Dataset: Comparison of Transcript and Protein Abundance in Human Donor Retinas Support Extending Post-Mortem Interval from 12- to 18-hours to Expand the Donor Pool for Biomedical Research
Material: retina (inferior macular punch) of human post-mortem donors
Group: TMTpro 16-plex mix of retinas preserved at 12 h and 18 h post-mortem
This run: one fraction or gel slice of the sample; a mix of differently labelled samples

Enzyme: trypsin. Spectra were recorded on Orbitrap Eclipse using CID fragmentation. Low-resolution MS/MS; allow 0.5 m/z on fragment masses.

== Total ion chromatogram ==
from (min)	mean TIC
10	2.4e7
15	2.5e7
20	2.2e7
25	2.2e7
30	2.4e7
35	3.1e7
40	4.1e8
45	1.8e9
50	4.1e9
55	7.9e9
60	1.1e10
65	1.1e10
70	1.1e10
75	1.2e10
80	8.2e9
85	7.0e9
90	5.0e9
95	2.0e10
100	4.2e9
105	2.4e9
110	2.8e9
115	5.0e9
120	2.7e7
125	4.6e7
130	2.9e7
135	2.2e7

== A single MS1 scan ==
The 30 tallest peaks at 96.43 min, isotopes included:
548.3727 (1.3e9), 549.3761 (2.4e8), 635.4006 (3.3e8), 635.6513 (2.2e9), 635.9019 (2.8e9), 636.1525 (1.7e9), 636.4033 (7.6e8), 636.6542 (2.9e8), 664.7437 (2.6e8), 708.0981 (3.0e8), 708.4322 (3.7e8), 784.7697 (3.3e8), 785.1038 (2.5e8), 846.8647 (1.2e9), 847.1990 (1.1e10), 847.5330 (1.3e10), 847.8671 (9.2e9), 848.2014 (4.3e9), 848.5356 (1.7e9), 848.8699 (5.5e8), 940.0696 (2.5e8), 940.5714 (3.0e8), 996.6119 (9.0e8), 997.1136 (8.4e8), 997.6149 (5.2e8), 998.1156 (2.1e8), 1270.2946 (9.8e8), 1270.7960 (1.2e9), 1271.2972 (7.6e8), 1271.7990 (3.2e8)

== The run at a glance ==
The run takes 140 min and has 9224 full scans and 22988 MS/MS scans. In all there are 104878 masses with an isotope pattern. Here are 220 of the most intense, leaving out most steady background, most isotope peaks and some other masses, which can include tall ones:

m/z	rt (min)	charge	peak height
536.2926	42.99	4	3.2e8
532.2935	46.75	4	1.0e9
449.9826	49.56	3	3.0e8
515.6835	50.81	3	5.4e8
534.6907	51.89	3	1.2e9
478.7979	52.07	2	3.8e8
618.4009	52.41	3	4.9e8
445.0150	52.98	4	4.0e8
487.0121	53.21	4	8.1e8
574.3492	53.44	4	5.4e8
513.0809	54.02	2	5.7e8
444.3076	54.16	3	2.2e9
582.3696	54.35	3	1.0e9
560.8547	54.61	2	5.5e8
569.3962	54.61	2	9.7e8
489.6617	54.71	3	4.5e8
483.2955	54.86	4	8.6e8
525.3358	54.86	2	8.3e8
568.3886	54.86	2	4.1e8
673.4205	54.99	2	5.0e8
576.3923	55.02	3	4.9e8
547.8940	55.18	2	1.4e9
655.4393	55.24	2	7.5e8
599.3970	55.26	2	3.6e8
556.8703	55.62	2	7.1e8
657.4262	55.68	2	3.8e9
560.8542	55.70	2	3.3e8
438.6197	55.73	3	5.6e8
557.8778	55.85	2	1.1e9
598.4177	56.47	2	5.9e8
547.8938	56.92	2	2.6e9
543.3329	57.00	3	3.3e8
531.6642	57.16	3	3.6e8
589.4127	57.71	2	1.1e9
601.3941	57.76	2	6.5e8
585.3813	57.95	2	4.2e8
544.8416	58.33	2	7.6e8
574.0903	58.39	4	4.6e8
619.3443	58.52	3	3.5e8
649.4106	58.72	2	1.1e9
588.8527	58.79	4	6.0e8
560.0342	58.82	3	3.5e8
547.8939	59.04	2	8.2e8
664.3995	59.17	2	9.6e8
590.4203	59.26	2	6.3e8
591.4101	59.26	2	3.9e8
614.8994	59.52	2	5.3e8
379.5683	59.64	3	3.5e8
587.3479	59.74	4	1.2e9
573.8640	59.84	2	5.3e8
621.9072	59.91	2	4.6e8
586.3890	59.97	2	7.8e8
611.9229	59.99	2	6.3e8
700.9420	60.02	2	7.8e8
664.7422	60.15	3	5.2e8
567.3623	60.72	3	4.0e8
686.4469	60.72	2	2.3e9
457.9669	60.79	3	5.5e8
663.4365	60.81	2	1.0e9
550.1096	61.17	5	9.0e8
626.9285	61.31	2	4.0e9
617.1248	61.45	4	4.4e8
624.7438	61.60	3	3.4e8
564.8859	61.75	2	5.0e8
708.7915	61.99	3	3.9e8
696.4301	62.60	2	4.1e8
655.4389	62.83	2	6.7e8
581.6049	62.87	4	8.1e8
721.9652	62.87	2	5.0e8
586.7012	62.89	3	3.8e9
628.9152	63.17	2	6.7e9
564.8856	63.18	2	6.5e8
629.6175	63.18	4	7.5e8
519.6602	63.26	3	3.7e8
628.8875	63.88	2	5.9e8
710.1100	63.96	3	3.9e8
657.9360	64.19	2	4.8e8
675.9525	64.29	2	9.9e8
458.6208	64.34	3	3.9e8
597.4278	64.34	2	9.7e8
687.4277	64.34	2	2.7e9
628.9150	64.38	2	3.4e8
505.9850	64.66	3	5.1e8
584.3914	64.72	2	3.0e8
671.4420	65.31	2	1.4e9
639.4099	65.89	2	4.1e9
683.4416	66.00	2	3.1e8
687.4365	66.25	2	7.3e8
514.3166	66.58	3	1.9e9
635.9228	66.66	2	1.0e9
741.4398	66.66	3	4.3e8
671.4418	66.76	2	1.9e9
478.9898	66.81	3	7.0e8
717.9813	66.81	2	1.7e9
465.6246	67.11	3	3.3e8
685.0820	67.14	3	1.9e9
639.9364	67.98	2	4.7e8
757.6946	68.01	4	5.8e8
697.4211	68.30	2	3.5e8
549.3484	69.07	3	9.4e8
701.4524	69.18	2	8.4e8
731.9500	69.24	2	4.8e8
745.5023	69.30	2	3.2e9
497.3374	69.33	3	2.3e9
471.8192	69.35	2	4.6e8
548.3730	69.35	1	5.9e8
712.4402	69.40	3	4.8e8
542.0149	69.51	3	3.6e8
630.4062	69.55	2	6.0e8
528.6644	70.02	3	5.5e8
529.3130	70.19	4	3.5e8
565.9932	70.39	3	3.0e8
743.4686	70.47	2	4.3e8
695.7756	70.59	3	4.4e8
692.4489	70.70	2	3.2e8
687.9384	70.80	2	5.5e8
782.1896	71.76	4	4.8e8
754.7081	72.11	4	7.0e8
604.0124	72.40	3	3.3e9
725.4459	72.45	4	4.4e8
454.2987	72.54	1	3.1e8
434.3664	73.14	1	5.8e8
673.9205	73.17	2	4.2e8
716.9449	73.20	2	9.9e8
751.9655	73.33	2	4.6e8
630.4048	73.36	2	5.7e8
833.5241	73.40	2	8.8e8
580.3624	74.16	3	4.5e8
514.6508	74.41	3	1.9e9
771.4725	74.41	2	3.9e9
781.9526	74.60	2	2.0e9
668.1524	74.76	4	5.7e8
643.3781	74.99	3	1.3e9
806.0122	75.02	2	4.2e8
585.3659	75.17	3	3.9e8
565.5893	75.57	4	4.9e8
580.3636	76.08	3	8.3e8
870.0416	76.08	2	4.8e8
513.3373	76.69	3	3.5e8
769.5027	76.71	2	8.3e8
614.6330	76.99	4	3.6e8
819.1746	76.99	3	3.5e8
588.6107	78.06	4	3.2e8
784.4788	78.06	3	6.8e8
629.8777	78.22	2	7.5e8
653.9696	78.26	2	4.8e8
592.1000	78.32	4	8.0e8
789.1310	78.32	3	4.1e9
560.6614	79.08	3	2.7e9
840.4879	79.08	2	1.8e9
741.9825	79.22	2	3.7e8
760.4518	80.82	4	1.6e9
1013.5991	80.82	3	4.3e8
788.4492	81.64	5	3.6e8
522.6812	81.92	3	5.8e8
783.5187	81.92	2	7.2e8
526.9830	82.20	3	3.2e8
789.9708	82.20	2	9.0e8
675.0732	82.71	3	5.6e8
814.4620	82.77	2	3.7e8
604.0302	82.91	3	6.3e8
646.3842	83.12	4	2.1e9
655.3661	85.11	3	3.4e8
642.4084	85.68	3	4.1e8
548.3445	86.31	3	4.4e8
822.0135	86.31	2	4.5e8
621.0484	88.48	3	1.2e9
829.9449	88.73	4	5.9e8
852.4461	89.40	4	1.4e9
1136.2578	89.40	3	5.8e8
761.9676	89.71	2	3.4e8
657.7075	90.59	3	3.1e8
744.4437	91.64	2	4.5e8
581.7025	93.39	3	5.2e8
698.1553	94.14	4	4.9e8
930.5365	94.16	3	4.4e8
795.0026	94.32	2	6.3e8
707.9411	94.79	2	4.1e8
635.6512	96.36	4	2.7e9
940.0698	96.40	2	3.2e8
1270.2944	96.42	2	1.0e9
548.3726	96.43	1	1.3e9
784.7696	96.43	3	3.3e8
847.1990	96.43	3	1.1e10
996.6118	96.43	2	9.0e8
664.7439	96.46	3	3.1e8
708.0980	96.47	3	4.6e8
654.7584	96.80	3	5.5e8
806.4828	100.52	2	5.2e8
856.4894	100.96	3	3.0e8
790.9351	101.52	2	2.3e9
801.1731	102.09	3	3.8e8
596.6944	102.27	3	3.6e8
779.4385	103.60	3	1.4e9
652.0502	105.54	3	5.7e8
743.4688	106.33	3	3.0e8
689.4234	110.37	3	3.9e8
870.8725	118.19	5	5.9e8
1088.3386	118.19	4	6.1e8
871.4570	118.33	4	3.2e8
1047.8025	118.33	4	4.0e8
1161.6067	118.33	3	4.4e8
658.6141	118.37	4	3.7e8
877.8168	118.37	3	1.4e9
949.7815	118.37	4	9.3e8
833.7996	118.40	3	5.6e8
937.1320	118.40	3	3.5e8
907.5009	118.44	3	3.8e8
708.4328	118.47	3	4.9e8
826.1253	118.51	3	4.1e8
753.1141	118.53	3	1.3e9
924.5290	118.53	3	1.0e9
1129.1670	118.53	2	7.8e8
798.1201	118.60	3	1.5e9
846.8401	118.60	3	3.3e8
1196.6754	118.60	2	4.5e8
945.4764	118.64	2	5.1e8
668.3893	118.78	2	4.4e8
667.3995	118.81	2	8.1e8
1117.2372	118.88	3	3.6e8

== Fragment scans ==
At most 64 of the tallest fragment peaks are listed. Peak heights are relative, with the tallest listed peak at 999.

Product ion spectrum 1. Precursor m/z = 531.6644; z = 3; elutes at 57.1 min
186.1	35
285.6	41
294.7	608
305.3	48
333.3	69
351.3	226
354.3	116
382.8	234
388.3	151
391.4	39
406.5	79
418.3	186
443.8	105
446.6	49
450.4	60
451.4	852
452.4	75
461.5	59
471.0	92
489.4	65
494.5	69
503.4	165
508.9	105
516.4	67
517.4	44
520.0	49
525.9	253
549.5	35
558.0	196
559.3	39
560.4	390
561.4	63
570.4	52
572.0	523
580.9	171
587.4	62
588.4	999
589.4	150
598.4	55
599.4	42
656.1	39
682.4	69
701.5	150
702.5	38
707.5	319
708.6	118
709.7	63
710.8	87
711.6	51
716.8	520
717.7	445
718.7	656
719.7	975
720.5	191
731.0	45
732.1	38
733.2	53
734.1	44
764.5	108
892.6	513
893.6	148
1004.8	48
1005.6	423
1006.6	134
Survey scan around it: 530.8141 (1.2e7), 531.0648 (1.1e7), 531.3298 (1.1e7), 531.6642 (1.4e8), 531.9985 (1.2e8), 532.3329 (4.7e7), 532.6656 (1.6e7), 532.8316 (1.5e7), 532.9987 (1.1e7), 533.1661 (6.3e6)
Marked peaks: {"y1": 451.4, "y2": 588.4, "y2^2+": 294.7, "y3": 701.5, "y3^2+": 351.3, "y5^2+": 443.8, "b1": 418.3, "b2": 489.4, "b3": 560.4, "b4": 707.5, "b4^2+": 354.3, "b5": 764.5, "b5^2+": 382.8, "b6": 892.6, "b7": 1005.6, "b7^2+": 503.4, "b8^2+": 572.0, "y2-H2O": 570.4, "parent-H2O^3+": 525.9, "y1 iso1": 452.4, "b3 iso1": 561.4, "y2 iso1": 589.4, "y3 iso1": 702.5, "b4 iso1": 708.6, "b6 iso1": 893.6, "b7 iso1": 1006.6}
Candidate peptides:
#1 (+304.21)-LAAFGQLHK(+304.21) [0.99]
Protein: Interleukin enhancer-binding factor 3 (ILF3, Q12906)

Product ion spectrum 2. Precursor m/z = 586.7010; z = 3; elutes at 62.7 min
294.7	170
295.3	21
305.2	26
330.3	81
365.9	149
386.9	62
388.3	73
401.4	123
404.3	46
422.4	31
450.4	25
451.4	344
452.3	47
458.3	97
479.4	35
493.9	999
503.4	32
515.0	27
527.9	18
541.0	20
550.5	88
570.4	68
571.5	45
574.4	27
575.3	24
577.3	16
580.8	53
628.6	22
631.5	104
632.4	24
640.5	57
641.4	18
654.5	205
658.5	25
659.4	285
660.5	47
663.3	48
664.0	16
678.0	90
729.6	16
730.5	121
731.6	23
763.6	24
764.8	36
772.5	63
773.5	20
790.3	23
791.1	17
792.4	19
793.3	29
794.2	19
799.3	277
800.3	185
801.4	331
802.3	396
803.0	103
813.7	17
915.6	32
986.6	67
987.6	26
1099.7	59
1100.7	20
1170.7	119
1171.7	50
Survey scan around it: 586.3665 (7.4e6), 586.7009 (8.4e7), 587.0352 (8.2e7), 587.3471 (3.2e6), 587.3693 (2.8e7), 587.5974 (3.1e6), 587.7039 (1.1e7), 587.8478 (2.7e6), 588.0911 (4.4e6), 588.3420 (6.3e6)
Marked peaks: {"y1": 451.4, "y2^2+": 294.7, "y3": 659.4, "y3^2+": 330.3, "y4": 772.5, "y4^2+": 386.9, "y5^2+": 422.4, "y6^2+": 479.4, "y7^2+": 515.0, "y10^2+": 628.6, "y11^2+": 678.0, "b1": 404.3, "b2": 503.4, "b3": 574.4, "b4": 631.5, "b5": 730.5, "b5^2+": 365.9, "b6": 801.4, "b6^2+": 401.4, "b7": 915.6, "b7^2+": 458.3, "b8": 986.6, "b8^2+": 493.9, "b9": 1099.7, "b9^2+": 550.5, "b10": 1170.7, "b11^2+": 654.5, "y2-H2O": 570.4, "y1 iso1": 452.3, "b4 iso1": 632.4, "y3 iso1": 660.5, "b5 iso1": 731.6, "y4 iso1": 773.5, "b8 iso1": 987.6, "b9 iso1": 1100.7, "b10 iso1": 1171.7}
Candidate peptides:
#1 (+304.21)-VVAGVANALAHK(+304.21) [0.99]
Protein: Hemoglobin subunit beta (HBB, P68871) (or a close relative)

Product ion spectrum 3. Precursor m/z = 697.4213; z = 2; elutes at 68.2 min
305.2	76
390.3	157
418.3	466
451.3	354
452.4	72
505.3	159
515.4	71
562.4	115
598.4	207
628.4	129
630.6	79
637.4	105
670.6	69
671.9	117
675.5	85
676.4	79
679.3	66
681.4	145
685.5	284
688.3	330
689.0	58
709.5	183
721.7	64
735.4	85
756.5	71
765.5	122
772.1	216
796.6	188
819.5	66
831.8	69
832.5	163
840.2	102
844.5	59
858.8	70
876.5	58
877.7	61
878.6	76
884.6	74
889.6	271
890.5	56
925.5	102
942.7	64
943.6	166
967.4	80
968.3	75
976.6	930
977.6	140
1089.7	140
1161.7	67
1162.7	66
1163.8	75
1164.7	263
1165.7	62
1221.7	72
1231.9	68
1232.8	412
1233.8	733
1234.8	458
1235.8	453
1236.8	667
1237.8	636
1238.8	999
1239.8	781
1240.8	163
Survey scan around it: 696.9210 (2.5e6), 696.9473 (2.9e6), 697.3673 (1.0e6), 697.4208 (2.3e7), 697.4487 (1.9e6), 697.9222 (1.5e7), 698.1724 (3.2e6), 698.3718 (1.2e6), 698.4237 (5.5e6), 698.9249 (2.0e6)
Marked peaks: {"y1": 451.3, "y2": 598.4, "y3": 685.5, "y4": 832.5, "y5": 889.6, "y6": 976.6, "b1": 418.3, "b2": 505.3, "b3": 562.4, "b4": 709.5, "b5": 796.6, "b6": 943.6, "b6-H2O": 925.5, "a1": 390.3, "a4": 681.4, "parent-H2O^2+": 688.3, "y1 iso1": 452.4, "y5 iso1": 890.5, "y6 iso1": 977.6}
Candidate peptides:
#1 (+304.21)-LSGFSFK(+304.21) [0.99]
Protein: Myristoylated alanine-rich C-kinase substrate (MARCKS, P29966)

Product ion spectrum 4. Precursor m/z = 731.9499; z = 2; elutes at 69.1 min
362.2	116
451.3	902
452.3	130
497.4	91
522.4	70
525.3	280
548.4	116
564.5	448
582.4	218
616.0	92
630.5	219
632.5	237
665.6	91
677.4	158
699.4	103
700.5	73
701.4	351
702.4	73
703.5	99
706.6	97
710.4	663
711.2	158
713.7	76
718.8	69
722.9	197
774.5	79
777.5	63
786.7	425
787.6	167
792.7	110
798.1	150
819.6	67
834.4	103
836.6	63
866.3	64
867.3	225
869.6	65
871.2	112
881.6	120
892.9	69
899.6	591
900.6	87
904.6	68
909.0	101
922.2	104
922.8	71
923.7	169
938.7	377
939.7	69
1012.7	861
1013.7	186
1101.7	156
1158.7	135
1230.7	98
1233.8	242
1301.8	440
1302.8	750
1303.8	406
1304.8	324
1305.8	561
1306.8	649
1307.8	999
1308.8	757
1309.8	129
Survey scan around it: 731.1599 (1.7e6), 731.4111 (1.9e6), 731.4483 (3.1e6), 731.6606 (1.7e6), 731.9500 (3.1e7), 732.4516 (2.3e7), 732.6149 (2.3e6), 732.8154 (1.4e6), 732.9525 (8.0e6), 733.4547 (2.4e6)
Marked peaks: {"y1": 451.3, "y2": 564.5, "y3": 677.4, "y5": 881.6, "y6": 938.7, "y7": 1101.7, "b1": 362.2, "b2": 525.3, "b3": 582.4, "b6": 899.6, "b7": 1012.7, "a2": 497.4, "parent-H2O^2+": 722.9, "y1 iso1": 452.3, "b6 iso1": 900.6, "y6 iso1": 939.7, "b7 iso1": 1013.7}
Candidate peptides:
#1 (+304.21)-GYGFGLIK(+304.21) [0.95]
Protein: Non-selective voltage-gated ion channel VDAC1 (VDAC1, P21796)

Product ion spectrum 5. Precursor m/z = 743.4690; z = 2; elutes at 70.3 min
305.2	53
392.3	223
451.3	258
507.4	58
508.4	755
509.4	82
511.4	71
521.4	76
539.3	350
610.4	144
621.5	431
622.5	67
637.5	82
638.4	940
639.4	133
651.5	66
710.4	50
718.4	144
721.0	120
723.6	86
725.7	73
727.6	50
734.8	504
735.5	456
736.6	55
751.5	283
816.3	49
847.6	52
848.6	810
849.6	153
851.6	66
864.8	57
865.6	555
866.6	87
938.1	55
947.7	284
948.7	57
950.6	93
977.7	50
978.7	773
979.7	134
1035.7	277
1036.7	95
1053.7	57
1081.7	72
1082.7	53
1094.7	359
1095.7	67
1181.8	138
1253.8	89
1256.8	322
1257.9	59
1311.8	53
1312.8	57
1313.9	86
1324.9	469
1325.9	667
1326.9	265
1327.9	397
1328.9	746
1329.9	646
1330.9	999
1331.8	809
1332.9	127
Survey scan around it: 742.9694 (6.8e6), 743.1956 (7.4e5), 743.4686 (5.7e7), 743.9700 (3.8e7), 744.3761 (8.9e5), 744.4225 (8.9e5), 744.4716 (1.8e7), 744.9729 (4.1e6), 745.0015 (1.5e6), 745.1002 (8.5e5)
Marked peaks: {"y1": 451.3, "y2": 508.4, "y3": 621.5, "y4": 735.5, "y5": 848.6, "y6": 947.7, "y7": 1094.7, "b1": 392.3, "b2": 539.3, "b3": 638.4, "b4": 751.5, "b5": 865.6, "b6": 978.7, "b7": 1035.7, "y4-NH3": 718.4, "b2-H2O": 521.4, "b5-H2O": 847.6, "a2": 511.4, "a3": 610.4, "a6": 950.6, "parent-H2O^2+": 734.8, "y2 iso1": 509.4, "y3 iso1": 622.5, "b3 iso1": 639.4, "y4 iso1": 736.6, "y5 iso1": 849.6, "b5 iso1": 866.6, "y6 iso1": 948.7, "b6 iso1": 979.7, "b7 iso1": 1036.7, "y7 iso1": 1095.7}
Candidate peptides:
#1 (+304.21)-SFVLNLGK(+304.21) [0.99]
Protein: Galectin-1 (LGALS1, P09382)

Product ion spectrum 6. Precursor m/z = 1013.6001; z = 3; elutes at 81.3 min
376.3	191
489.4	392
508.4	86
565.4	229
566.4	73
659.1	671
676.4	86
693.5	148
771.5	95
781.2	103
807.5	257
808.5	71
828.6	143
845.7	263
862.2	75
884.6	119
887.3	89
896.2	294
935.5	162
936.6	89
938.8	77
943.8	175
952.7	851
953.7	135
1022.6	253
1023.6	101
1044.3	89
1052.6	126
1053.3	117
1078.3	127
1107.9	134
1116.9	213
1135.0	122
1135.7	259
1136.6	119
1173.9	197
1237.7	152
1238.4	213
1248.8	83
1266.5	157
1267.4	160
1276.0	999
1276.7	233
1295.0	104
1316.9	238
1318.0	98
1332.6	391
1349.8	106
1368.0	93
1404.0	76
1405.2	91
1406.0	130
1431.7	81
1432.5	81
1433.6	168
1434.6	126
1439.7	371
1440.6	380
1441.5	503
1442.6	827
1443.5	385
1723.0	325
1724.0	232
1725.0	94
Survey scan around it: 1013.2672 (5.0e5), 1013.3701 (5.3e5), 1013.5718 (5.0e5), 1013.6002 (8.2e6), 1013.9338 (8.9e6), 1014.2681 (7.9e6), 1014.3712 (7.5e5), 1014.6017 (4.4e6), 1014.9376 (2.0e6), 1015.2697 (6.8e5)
Marked peaks: {"y2": 508.4, "y3": 565.4, "y4": 693.5, "y5": 807.5, "y6": 935.5, "y7": 1022.6, "y8": 1135.7, "y9": 1248.8, "y10": 1349.8, "y13": 1723.0, "y13^2+": 862.2, "y14^2+": 1078.3, "y15^2+": 1135.0, "y18^2+": 1276.0, "y19^2+": 1332.6, "b1": 376.3, "b2": 489.4, "b5": 771.5, "b6": 884.6, "b7": 1316.9, "b7^2+": 659.1, "b9^2+": 781.2, "b10^2+": 845.7, "b11^2+": 896.2, "b12^2+": 952.7, "b14^2+": 1052.6, "b15^2+": 1116.9, "b16^2+": 1173.9, "b17^2+": 1237.7, "b18^2+": 1266.5, "b19^2+": 1295.0, "y4-NH3": 676.4, "b12-H2O^2+": 943.8, "b15-H2O^2+": 1107.9, "y3 iso1": 566.4, "y5 iso1": 808.5, "y6 iso1": 936.6, "y7 iso1": 1023.6, "y8 iso1": 1136.6, "b7 iso1": 1318.0, "y13 iso1": 1724.0}
Candidate peptides:
#1 (+304.21)-ALPGQLK(+304.21)PFETLLSQNQGGK(+304.21) [0.99]
Protein: Glutathione S-transferase P (GSTP1, P09211)

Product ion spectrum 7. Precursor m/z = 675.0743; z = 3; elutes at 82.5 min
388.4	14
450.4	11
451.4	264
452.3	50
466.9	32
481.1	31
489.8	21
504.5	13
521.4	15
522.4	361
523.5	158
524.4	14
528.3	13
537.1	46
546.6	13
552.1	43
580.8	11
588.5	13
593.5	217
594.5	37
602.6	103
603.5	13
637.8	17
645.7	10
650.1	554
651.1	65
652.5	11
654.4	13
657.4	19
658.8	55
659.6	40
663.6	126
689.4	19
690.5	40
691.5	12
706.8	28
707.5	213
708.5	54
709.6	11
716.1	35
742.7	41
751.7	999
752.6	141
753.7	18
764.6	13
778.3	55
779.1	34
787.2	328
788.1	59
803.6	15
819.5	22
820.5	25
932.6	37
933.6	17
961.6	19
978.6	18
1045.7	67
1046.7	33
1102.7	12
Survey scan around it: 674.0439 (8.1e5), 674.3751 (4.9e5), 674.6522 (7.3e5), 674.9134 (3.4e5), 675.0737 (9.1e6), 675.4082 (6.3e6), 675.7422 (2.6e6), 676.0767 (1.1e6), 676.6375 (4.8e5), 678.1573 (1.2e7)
Marked peaks: {"y1": 451.4, "y2": 522.4, "y3": 593.5, "y4": 707.5, "y5": 820.5, "y7^2+": 489.8, "b5": 819.5, "b6": 932.6, "b7": 1045.7, "b8^2+": 552.1, "b9^2+": 602.6, "b11^2+": 716.1, "b12^2+": 751.7, "b13^2+": 787.2, "b10-H2O^2+": 650.1, "b12-H2O^2+": 742.7, "y1 iso1": 452.3, "y3 iso1": 594.5, "y4 iso1": 708.5, "b6 iso1": 933.6, "b7 iso1": 1046.7}
Candidate peptides:
#1 (+304.21)-QSLGELIGTLNAAK(+304.21) [0.99]
Protein: Triosephosphate isomerase (TPI1, P60174)

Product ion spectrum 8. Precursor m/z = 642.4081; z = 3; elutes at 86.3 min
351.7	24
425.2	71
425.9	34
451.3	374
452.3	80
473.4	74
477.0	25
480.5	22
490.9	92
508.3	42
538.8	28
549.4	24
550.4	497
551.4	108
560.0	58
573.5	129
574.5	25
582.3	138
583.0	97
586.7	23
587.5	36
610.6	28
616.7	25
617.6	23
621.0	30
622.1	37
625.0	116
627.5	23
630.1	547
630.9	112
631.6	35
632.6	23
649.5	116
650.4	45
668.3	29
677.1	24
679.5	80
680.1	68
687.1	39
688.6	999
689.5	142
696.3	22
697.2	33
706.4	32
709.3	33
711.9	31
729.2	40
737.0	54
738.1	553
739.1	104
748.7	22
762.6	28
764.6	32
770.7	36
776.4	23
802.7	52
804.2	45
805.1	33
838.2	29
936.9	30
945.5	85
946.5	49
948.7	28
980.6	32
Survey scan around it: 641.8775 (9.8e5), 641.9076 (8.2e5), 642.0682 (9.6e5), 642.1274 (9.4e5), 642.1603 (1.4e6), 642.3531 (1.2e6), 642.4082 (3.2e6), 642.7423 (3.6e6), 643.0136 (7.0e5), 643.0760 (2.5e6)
Marked peaks: {"y1": 451.3, "y2": 550.4, "y3": 649.5, "y4": 762.6, "b6": 948.7, "b8^2+": 582.3, "b10^2+": 688.6, "b11^2+": 738.1, "b8-H2O^2+": 573.5, "b9-H2O^2+": 630.1, "y1 iso1": 452.3, "y3 iso1": 650.4}
Candidate peptides:
#1 (+304.21)-VFIGNLNTLVVK(+304.21) [0.99]
Protein: Heterogeneous nuclear ribonucleoproteins C1/C2 (HNRNPC, P07910) (or a close relative)

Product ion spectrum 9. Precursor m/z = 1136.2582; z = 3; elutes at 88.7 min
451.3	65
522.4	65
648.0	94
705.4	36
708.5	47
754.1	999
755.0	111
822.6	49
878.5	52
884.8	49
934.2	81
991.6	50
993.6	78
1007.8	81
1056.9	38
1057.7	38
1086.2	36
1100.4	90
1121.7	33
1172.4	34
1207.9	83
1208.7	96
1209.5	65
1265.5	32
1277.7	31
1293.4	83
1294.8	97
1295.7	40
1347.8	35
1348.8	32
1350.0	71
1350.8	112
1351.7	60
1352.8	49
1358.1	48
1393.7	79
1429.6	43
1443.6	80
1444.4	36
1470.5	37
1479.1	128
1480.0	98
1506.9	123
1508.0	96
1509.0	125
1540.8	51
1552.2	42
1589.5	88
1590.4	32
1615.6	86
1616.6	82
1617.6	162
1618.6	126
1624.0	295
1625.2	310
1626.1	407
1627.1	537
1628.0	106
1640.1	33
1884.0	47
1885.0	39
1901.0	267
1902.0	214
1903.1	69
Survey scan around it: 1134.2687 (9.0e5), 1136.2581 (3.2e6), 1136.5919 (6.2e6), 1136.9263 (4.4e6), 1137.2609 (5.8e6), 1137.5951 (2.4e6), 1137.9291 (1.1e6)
Marked peaks: {"y1": 451.3, "y2": 522.4, "y3": 708.5, "y4": 822.6, "y6": 993.6, "y9": 1208.7, "y11": 1393.7, "y12": 1540.8, "y13": 1640.1, "y15": 1901.0, "y17^2+": 1056.9, "y20^2+": 1265.5, "y22^2+": 1358.1, "b6": 878.5, "b7": 991.6, "b9": 1294.8, "b9^2+": 648.0, "b11": 1506.9, "b11^2+": 754.1, "b14^2+": 934.2, "b15^2+": 1007.8, "b17^2+": 1100.4, "b19^2+": 1172.4, "b20^2+": 1207.9, "b22^2+": 1293.4, "b24^2+": 1443.6, "b25^2+": 1479.1, "y15-NH3": 1884.0, "b9-NH3": 1277.7, "y9 iso1": 1209.5, "b9 iso1": 1295.7, "b11 iso1": 1508.0, "y15-NH3 iso1": 1885.0, "y15 iso1": 1902.0}
Candidate peptides:
#1 (+304.21)-SGPFGQIFRPDNFVFGQSGAGNNWAK(+304.21) [0.99]
Protein: Tubulin beta-4B chain (TUBB4B, P68371) (or a close relative)

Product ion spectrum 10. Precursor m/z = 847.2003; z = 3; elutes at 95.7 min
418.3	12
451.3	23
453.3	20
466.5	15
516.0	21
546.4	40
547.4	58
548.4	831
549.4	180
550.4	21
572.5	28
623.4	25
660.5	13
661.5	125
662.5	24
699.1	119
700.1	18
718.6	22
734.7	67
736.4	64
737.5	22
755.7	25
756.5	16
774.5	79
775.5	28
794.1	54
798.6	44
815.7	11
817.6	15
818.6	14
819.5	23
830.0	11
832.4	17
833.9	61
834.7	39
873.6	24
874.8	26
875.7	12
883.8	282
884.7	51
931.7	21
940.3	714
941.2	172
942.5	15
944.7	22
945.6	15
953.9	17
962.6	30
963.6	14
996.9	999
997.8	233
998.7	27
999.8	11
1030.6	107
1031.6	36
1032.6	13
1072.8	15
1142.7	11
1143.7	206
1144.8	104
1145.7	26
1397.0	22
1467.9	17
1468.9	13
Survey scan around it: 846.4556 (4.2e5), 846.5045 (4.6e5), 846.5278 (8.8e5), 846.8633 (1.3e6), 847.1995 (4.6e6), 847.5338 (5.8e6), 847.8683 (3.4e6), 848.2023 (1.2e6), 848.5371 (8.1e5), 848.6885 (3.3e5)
Marked peaks: {"y1": 451.3, "y2": 548.4, "y3": 661.5, "y4": 774.5, "y5": 873.6, "y6": 944.7, "y10": 1397.0, "y10^2+": 699.1, "y11^2+": 755.7, "b5": 817.6, "b8": 1030.6, "b9": 1143.7, "b9^2+": 572.5, "b12": 1467.9, "b12^2+": 734.7, "b13^2+": 798.6, "b15^2+": 883.8, "b16^2+": 940.3, "b17^2+": 996.9, "y2 iso1": 549.4, "y3 iso1": 662.5, "y4 iso1": 775.5, "y6 iso1": 945.6, "b8 iso1": 1031.6, "b9 iso1": 1144.8, "b12 iso1": 1468.9}
Candidate peptides:
#1 (+304.21)-VTIAQGGVLPNIQAVLLPK(+304.21) [0.99]
Protein: Histone H2AX (H2AX, P16104) (or a close relative)

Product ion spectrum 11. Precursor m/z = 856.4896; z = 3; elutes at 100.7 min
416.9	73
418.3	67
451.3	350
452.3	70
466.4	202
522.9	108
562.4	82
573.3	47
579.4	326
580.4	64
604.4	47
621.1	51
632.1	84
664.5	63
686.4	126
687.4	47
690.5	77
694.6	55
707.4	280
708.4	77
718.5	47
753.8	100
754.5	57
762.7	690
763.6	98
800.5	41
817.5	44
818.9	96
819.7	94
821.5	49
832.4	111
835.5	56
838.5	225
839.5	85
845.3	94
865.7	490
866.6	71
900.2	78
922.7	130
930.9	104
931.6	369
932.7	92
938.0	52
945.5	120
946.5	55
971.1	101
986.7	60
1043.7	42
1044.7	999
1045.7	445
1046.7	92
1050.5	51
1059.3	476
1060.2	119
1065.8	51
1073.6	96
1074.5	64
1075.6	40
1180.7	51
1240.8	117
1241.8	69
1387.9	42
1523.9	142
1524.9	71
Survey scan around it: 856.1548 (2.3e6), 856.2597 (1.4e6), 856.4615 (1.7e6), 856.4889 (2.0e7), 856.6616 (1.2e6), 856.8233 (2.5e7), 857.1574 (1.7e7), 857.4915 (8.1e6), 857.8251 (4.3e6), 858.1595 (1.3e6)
Marked peaks: {"y1": 451.3, "y2": 579.4, "y3": 707.4, "y4": 838.5, "y6": 1065.8, "y7": 1180.7, "y8^2+": 664.5, "y10": 1523.9, "y10^2+": 762.7, "y11^2+": 818.9, "b1": 418.3, "b3": 604.4, "b4": 718.5, "b5": 832.4, "b6": 931.6, "b6^2+": 466.4, "b7": 1044.7, "b7^2+": 522.9, "b9": 1240.8, "b9^2+": 621.1, "b10": 1387.9, "b10^2+": 694.6, "b13^2+": 865.7, "b14^2+": 930.9, "b16^2+": 1059.3, "y4-NH3": 821.5, "y2-NH3 or b8-H2O^2+": 562.4, "y1 iso1": 452.3, "y2 iso1": 580.4, "y3 iso1": 708.4, "y4 iso1": 839.5, "b6 iso1": 932.7, "b7 iso1": 1045.7, "b9 iso1": 1241.8, "y10 iso1": 1524.9}
Candidate peptides:
#1 (+304.21)-ISVNNVLPVFDNLMQQK(+304.21) [0.99]
Protein: Cathepsin D (CTSD, P07339)

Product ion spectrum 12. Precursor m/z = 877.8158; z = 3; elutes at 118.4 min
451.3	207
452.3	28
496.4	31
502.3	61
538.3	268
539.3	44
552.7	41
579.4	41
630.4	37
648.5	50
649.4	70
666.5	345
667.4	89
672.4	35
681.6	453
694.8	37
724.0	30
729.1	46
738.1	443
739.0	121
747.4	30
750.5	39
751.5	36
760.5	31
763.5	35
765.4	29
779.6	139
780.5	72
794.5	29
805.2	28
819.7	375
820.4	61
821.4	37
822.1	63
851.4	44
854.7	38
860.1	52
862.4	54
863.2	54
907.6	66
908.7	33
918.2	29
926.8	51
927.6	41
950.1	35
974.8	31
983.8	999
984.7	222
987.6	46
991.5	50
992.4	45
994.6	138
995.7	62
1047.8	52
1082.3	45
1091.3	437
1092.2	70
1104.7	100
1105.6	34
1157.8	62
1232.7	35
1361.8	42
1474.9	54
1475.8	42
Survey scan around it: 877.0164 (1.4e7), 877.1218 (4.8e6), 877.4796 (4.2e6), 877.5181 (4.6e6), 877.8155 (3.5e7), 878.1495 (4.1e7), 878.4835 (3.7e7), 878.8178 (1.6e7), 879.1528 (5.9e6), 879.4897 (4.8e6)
Marked peaks: {"y1": 451.3, "y2": 538.3, "y3": 666.5, "y4": 779.6, "y5": 907.6, "y6": 994.6, "y7": 1157.8, "b4": 750.5, "b6": 991.5, "b7": 1104.7, "b8": 1232.7, "b9": 1361.8, "b9^2+": 681.6, "b10": 1474.9, "b10^2+": 738.1, "b11^2+": 819.7, "b14^2+": 983.8, "b16^2+": 1091.3, "y3-H2O": 648.5, "y1 iso1": 452.3, "y2 iso1": 539.3, "y3 iso1": 667.4, "y4 iso1": 780.5, "y5 iso1": 908.7, "y6 iso1": 995.7, "b7 iso1": 1105.6, "b10 iso1": 1475.8}
Candidate peptides:
#1 (+304.21)-NMAEQIIQEIYSQIQSK(+304.21) [0.99]
Protein: Transketolase (TKT, P29401)

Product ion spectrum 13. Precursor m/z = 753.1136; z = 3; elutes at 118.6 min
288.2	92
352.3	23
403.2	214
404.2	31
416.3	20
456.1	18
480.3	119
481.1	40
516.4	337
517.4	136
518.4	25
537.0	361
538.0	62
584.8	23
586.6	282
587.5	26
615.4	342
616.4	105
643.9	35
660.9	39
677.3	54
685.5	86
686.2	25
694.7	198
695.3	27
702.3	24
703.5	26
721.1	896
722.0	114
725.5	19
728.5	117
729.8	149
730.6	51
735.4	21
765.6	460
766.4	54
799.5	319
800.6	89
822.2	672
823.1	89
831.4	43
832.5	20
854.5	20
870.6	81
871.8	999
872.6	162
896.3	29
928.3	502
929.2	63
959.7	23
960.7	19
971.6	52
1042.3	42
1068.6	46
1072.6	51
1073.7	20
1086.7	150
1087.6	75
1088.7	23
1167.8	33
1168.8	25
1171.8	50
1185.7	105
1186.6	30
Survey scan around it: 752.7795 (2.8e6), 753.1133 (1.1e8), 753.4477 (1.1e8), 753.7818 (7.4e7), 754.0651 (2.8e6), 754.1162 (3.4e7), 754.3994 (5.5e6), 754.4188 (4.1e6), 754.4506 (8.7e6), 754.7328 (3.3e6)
Marked peaks: {"y2": 288.2, "y3": 403.2, "y4": 516.4, "y5": 615.4, "y6": 728.5, "y7": 799.5, "y8": 870.6, "y9": 971.6, "y10": 1086.7, "y11": 1185.7, "b3": 703.5, "b4": 831.4, "b5": 959.7, "b5^2+": 480.3, "b6": 1072.6, "b6^2+": 537.0, "b7": 1171.8, "b7^2+": 586.6, "b8^2+": 643.9, "b9^2+": 694.7, "b10^2+": 729.8, "b11^2+": 765.6, "b12^2+": 822.2, "b13^2+": 871.8, "b14^2+": 928.3, "b16^2+": 1042.3, "y10-H2O": 1068.6, "b10-H2O^2+": 721.1, "b3-H2O or b9-H2O^2+": 685.5, "y3 iso1": 404.2, "y5 iso1": 616.4, "y7 iso1": 800.6, "b4 iso1": 832.5, "b6 iso1": 1073.7, "y10 iso1": 1087.6, "y11 iso1": 1186.6}
Candidate peptides:
#1 (+304.21)-LVWQQLVDTAALVIDLR [0.99]
Protein: Retinol-binding protein 3 (RBP3, P10745)

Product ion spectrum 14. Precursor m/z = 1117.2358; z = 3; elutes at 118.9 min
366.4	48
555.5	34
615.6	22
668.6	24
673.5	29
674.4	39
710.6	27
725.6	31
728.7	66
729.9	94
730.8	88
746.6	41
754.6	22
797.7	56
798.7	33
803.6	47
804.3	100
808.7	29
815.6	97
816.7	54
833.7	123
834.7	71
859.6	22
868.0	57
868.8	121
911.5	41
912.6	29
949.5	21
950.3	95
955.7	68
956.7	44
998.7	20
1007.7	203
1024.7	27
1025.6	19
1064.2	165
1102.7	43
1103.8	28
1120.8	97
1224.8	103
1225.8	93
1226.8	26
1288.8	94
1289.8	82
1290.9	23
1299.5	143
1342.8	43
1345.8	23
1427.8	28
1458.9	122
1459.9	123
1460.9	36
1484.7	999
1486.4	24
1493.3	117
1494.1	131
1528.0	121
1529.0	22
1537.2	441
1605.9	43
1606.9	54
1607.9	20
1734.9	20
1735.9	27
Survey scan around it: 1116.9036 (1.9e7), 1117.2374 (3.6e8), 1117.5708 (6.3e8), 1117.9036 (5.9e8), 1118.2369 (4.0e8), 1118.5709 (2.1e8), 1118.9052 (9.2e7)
Marked peaks: {"y3": 366.4, "y7": 754.6, "y11": 1224.8, "b4": 808.7, "b5": 955.7, "b6": 1102.7, "b8": 1288.8, "b9": 1345.8, "b10": 1458.9, "b10^2+": 729.9, "b11": 1605.9, "b12": 1734.9, "b13^2+": 949.5, "b5 iso1": 956.7, "b6 iso1": 1103.8, "y11 iso1": 1225.8, "b8 iso1": 1289.8, "b10 iso1": 1459.9, "b12 iso1": 1735.9}
Candidate peptides:
#1 (+304.21)-LFDQFFGEGLFEYDLLPFLSSTISPY [0.90]
Protein: Alpha-crystallin A chain (CRYAA, P02489)

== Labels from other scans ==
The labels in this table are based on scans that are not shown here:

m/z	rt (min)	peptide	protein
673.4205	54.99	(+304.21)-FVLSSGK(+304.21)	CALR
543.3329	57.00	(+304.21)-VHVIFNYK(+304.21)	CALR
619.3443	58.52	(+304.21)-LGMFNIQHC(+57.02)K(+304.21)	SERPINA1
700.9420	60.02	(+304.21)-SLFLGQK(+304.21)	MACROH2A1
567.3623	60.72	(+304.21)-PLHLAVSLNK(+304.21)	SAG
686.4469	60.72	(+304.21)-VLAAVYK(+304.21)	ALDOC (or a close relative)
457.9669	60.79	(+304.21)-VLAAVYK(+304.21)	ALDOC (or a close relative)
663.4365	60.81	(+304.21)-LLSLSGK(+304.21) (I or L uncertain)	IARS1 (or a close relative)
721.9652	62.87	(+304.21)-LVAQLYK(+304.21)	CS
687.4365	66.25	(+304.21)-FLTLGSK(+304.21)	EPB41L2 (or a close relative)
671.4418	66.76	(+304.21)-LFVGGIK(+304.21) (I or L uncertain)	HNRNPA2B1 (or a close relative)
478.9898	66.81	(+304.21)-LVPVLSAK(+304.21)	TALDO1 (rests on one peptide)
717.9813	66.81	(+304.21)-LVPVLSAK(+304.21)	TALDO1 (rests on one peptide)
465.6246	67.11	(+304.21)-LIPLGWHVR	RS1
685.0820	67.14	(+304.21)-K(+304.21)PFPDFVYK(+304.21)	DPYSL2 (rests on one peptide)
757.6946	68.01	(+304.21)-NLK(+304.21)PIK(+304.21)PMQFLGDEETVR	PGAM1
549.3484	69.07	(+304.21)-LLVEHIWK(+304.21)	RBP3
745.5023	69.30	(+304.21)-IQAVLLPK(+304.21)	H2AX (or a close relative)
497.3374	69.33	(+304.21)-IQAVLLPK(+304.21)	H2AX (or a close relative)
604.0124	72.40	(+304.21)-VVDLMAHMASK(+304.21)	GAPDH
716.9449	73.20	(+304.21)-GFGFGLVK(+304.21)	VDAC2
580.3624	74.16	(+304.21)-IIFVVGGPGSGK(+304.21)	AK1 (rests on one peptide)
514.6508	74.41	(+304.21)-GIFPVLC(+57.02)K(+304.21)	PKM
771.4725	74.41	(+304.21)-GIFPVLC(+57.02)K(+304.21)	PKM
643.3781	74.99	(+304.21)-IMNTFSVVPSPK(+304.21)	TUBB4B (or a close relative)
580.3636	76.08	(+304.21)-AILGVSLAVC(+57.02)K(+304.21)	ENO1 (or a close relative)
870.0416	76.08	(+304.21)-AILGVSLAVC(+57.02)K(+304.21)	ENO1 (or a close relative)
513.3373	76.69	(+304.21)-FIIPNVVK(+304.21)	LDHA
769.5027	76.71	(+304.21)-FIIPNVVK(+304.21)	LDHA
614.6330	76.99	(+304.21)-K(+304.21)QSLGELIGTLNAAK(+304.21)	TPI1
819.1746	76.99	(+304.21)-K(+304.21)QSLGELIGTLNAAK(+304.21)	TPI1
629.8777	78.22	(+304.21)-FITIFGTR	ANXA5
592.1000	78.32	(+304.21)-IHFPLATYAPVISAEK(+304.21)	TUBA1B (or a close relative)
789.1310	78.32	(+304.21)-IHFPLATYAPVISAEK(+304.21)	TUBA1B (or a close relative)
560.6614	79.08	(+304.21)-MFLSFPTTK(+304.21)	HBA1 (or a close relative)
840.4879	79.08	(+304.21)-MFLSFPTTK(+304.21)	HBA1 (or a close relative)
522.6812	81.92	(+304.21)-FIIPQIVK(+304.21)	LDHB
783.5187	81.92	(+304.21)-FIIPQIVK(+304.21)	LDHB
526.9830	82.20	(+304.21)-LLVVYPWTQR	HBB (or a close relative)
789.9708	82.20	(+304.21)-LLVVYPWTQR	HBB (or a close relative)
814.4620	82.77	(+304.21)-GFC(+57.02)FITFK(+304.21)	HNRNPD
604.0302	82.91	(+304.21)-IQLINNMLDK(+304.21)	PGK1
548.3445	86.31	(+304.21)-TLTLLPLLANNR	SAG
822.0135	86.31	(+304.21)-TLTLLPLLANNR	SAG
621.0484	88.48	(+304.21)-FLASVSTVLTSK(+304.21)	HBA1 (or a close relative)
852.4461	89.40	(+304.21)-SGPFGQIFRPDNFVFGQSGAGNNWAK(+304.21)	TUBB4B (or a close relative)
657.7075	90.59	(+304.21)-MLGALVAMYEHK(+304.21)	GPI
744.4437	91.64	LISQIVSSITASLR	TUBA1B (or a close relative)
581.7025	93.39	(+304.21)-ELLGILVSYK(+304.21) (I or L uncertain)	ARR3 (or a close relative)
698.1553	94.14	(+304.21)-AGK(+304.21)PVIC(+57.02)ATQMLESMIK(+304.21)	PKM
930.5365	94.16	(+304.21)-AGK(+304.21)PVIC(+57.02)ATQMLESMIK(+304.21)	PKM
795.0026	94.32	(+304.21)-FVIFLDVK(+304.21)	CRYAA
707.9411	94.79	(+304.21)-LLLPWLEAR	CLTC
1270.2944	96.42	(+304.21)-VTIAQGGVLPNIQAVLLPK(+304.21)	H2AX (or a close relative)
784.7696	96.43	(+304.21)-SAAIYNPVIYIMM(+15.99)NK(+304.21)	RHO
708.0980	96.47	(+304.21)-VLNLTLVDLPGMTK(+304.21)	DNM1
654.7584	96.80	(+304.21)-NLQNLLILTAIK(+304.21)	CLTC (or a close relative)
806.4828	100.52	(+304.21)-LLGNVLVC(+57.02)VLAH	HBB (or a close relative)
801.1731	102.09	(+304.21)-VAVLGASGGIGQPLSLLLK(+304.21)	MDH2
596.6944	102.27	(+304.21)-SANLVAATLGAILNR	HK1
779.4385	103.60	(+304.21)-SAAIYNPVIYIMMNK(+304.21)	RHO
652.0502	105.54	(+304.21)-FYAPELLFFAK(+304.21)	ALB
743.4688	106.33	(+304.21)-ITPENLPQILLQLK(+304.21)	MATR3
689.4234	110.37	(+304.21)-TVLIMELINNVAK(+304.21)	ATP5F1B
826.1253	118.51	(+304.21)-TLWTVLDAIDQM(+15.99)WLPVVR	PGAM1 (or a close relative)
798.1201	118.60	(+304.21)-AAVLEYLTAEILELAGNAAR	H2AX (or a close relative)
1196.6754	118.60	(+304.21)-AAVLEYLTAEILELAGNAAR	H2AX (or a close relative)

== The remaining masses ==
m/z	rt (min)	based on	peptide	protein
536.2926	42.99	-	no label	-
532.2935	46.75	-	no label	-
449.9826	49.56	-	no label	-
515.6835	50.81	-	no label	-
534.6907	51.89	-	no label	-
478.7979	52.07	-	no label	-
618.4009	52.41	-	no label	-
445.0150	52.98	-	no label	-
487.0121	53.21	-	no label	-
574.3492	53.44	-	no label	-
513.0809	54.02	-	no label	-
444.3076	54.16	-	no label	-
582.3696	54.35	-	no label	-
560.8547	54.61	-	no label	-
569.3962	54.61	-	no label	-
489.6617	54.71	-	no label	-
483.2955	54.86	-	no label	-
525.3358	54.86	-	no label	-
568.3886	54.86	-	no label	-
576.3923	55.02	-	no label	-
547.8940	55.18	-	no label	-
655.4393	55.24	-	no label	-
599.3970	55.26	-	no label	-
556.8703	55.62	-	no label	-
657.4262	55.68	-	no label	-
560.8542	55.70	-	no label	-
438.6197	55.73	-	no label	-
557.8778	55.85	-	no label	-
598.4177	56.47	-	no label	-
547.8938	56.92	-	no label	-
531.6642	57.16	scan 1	(+304.21)-LAAFGQLHK(+304.21)	ILF3
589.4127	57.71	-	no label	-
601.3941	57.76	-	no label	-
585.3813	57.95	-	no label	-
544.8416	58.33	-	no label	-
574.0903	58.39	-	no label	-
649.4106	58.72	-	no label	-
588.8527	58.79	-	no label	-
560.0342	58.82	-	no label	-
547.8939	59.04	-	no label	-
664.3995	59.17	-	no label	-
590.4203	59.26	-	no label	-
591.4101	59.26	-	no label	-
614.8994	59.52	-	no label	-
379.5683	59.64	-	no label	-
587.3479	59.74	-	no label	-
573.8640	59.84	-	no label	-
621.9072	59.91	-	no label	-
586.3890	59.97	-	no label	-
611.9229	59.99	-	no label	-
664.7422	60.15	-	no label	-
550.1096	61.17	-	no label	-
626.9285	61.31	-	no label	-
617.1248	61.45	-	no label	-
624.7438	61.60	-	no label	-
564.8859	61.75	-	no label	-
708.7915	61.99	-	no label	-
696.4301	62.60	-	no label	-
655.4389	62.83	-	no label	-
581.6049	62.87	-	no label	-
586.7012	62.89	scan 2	(+304.21)-VVAGVANALAHK(+304.21)	HBB (or a close relative)
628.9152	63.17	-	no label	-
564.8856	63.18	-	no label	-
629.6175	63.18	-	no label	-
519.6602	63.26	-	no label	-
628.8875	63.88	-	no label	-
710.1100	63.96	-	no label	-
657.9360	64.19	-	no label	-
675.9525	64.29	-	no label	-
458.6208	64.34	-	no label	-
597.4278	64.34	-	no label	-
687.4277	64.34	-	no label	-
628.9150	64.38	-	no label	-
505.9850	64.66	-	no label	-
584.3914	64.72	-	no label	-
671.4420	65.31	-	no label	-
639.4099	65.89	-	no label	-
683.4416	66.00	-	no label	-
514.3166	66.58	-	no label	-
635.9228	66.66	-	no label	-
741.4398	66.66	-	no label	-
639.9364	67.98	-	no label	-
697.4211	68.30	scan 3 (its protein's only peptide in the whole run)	(+304.21)-LSGFSFK(+304.21)	MARCKS (rests on one peptide)
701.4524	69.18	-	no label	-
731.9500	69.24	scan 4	(+304.21)-GYGFGLIK(+304.21)	VDAC1
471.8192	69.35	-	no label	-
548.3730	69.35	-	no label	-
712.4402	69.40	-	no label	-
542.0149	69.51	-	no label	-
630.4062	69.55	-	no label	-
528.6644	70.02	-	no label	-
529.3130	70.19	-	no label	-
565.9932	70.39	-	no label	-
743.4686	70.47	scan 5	(+304.21)-SFVLNLGK(+304.21)	LGALS1
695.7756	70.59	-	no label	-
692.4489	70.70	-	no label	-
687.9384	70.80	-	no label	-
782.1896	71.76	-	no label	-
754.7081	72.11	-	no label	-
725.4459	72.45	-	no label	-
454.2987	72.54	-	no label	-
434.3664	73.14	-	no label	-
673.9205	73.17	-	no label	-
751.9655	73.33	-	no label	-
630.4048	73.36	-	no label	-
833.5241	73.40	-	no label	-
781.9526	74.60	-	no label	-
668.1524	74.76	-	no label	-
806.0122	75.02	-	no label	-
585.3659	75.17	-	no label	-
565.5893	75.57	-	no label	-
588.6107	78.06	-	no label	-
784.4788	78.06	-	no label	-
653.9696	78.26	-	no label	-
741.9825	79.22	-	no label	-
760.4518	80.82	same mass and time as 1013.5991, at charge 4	(+304.21)-ALPGQLK(+304.21)PFETLLSQNQGGK(+304.21)	GSTP1
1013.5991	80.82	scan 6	(+304.21)-ALPGQLK(+304.21)PFETLLSQNQGGK(+304.21)	GSTP1
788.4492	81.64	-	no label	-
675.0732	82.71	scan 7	(+304.21)-QSLGELIGTLNAAK(+304.21)	TPI1
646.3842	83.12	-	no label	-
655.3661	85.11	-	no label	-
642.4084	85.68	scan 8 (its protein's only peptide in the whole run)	(+304.21)-VFIGNLNTLVVK(+304.21)	HNRNPC (or a close relative) (rests on one peptide)
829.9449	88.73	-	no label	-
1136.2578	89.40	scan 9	(+304.21)-SGPFGQIFRPDNFVFGQSGAGNNWAK(+304.21)	TUBB4B (or a close relative)
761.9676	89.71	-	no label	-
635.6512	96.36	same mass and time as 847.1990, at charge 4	(+304.21)-VTIAQGGVLPNIQAVLLPK(+304.21)	H2AX (or a close relative)
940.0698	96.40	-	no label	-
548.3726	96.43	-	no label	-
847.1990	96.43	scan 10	(+304.21)-VTIAQGGVLPNIQAVLLPK(+304.21)	H2AX (or a close relative)
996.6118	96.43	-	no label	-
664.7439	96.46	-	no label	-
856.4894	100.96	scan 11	(+304.21)-ISVNNVLPVFDNLMQQK(+304.21)	CTSD
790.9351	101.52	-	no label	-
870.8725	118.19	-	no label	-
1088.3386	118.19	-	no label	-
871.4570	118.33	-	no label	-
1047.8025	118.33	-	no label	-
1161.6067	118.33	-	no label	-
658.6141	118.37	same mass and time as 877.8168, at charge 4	(+304.21)-NMAEQIIQEIYSQIQSK(+304.21)	TKT
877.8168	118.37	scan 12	(+304.21)-NMAEQIIQEIYSQIQSK(+304.21)	TKT
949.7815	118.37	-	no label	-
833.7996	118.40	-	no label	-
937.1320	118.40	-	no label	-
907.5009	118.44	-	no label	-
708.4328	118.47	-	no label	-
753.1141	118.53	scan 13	(+304.21)-LVWQQLVDTAALVIDLR	RBP3
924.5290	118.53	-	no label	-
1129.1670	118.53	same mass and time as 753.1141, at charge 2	(+304.21)-LVWQQLVDTAALVIDLR	RBP3
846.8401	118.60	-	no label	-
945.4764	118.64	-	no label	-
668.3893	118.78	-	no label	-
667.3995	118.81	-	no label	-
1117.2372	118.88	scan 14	(+304.21)-LFDQFFGEGLFEYDLLPFLSSTISPY	CRYAA

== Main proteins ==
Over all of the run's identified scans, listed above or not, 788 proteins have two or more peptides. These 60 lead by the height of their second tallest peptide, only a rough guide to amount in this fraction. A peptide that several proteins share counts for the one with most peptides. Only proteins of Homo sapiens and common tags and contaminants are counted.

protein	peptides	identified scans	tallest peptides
Histone H2AX (H2AX, P16104)	13	28	1.1e10 3.2e9 1.5e9
Hemoglobin subunit beta (HBB, P68871)	9	16	3.8e9 2.1e9 5.2e8
Tubulin beta-4B chain (TUBB4B, P68371) (or a close relative)	16	39	1.4e9 1.3e9 4.8e8
Hemoglobin subunit alpha (HBA1, P69905)	6	22	2.7e9 1.2e9 1.4e7
Retinol-binding protein 3 (RBP3, P10745)	11	17	1.3e9 9.4e8 1.6e7
Triosephosphate isomerase (TPI1, P60174)	8	12	7.7e8 5.6e8 3.5e8
Pyruvate kinase PKM (PKM, P14618)	13	34	3.9e9 4.9e8 2.2e8
Tubulin alpha-1B chain (TUBA1B, P68363) (or a close relative)	13	38	8.0e8 4.5e8 5.5e7
Clathrin heavy chain 1 (CLTC, Q00610)	12	17	5.5e8 4.1e8 2.4e8
Phosphoglycerate mutase 1 (PGAM1, P18669)	4	5	5.8e8 4.1e8 1.3e6
S-arrestin (SAG, P10523)	22	84	4.5e8 4.0e8 5.8e7
ATP synthase F(1) complex subunit beta, mitochondrial (ATP5F1B, P06576)	4	18	7.4e8 3.9e8 9.8e7
Alpha-crystallin A chain (CRYAA, P02489)	2	10	6.3e8 3.6e8
Calreticulin (CALR, P27797)	5	6	5.0e8 3.3e8 1.5e8
Non-selective voltage-gated ion channel VDAC1 (VDAC1, P21796)	9	16	4.8e8 2.8e8 1.8e8
Alpha-1-antitrypsin (SERPINA1, P01009)	6	8	3.5e8 2.7e8 1.5e8
Core histone macro-H2A.1 (MACROH2A1, O75367)	5	8	7.8e8 2.6e8 2.0e8
Guanine nucleotide-binding protein G(s) subunit alpha isoforms short (GNAS, P63092)	3	3	1.7e9 2.4e8 1.1e8
ADP-ribosylation factor-like protein 3 (ARL3, P36405)	2	3	2.4e8 2.1e8
Small nuclear ribonucleoprotein-associated proteins B and B' (SNRPB, P14678) (or a close relative)	2	2	2.6e8 1.9e8
Glyceraldehyde-3-phosphate dehydrogenase (GAPDH, P04406)	9	24	3.3e9 1.7e8 4.8e6
Rab GDP dissociation inhibitor beta (GDI2, P50395)	4	4	2.3e8 1.7e8 3.0e7
Retinoschisin (RS1, O15537)	3	4	3.3e8 1.4e8 6.8e7
Cullin-associated NEDD8-dissociated protein 1 (CAND1, Q86VP6)	9	19	1.3e8 1.3e8 9.8e7
Parkinson disease protein 7 (PARK7, Q99497)	6	11	1.1e9 1.3e8 5.1e7
D-dopachrome decarboxylase (DDT, P30046)	3	4	1.8e8 1.3e8 8.3e6
Annexin A5 (ANXA5, P08758)	5	10	7.5e8 1.2e8 1.1e8
26S proteasome non-ATPase regulatory subunit 12 (PSMD12, O00232)	3	3	2.3e8 1.2e8 4.5e7
Syntaxin-3 (STX3, Q13277)	2	2	1.3e8 1.2e8
Albumin (ALB, P02768)	14	34	5.7e8 1.1e8 1.0e8
DNA-dependent protein kinase catalytic subunit (PRKDC, P78527)	26	28	1.6e8 1.1e8 7.8e7
Glucose-6-phosphate isomerase (GPI, P06744)	9	18	3.1e8 1.1e8 7.0e6
Dynamin-1 (DNM1, Q05193)	8	10	4.6e8 1.0e8 7.1e7
S-formylglutathione hydrolase (ESD, P10768)	5	7	1.9e8 1.0e8 1.3e7
Band 4.1-like protein 2 (EPB41L2, O43491)	6	6	7.3e8 1.0e8 1.9e7
Synaptic vesicle membrane protein VAT-1 homolog-like (VAT1L, Q9HCJ6)	5	8	3.0e8 9.8e7 3.1e7
Calnexin (CANX, P27824)	3	7	2.6e8 9.6e7 4.5e6
Mitogen-activated protein kinase 1 (MAPK1, P28482)	2	2	1.0e8 9.5e7
Cathepsin D (CTSD, P07339)	3	6	3.0e8 9.2e7 1.3e7
Medium-wave-sensitive opsin 2 (OPN1MW2, P0DN77) (or a close relative)	2	2	2.3e8 8.8e7
Transcription intermediary factor 1-beta (TRIM28, Q13263)	5	6	1.4e8 8.4e7 2.6e7
Glutamate dehydrogenase 1, mitochondrial (GLUD1, P00367)	5	6	1.0e8 8.3e7 8.7e6
NADH-ubiquinone oxidoreductase 75 kDa subunit, mitochondrial (NDUFS1, P28331)	5	6	1.0e8 8.2e7 1.5e7
Heterogeneous nuclear ribonucleoprotein D0 (HNRNPD, Q14103)	2	4	3.7e8 8.2e7
Elongation factor 2 (EEF2, P13639)	6	10	9.7e7 8.0e7 4.9e7
Very-long-chain 3-oxoacyl-CoA reductase (HSD17B12, Q53GQ0)	7	9	9.8e7 7.6e7 1.6e7
Tripeptidyl-peptidase 2 (TPP2, P29144)	4	4	1.0e8 6.9e7 3.2e7
Annexin A6 (ANXA6, P08133)	8	11	2.6e8 6.7e7 3.4e7
Arrestin-C (ARR3, P36575)	4	11	5.2e8 6.7e7 4.6e7
X-ray repair cross-complementing protein 5 (XRCC5, P13010)	6	8	8.3e7 6.7e7 9.2e6
Cytoplasmic dynein 1 heavy chain 1 (DYNC1H1, Q14204)	21	25	7.0e7 6.6e7 5.8e7
Bifunctional epoxide hydrolase 2 (EPHX2, P34913)	2	2	1.6e8 6.4e7
Electrogenic aspartate/glutamate antiporter SLC25A12, mitochondrial (SLC25A12, O75746)	6	8	1.7e8 6.3e7 2.0e7
Small ribosomal subunit protein eS17 (RPS17, P08708)	2	6	9.4e7 6.3e7
Glycogen debranching enzyme (AGL, P35573)	10	14	8.4e7 6.2e7 1.7e7
U5 small nuclear ribonucleoprotein 200 kDa helicase (SNRNP200, O75643)	6	7	1.2e8 6.2e7 4.9e7
Ubiquitin-like modifier-activating enzyme 1 (UBA1, P22314)	10	10	1.2e8 6.1e7 1.6e7
Rod cGMP-specific 3',5'-cyclic phosphodiesterase subunit alpha (PDE6A, P16499)	6	7	1.8e8 5.7e7 5.7e7
Glycogen phosphorylase, liver form (PYGL, P06737)	8	13	5.8e7 5.5e7 4.9e7
Parvalbumin alpha (PVALB, P20472)	2	2	7.2e7 5.4e7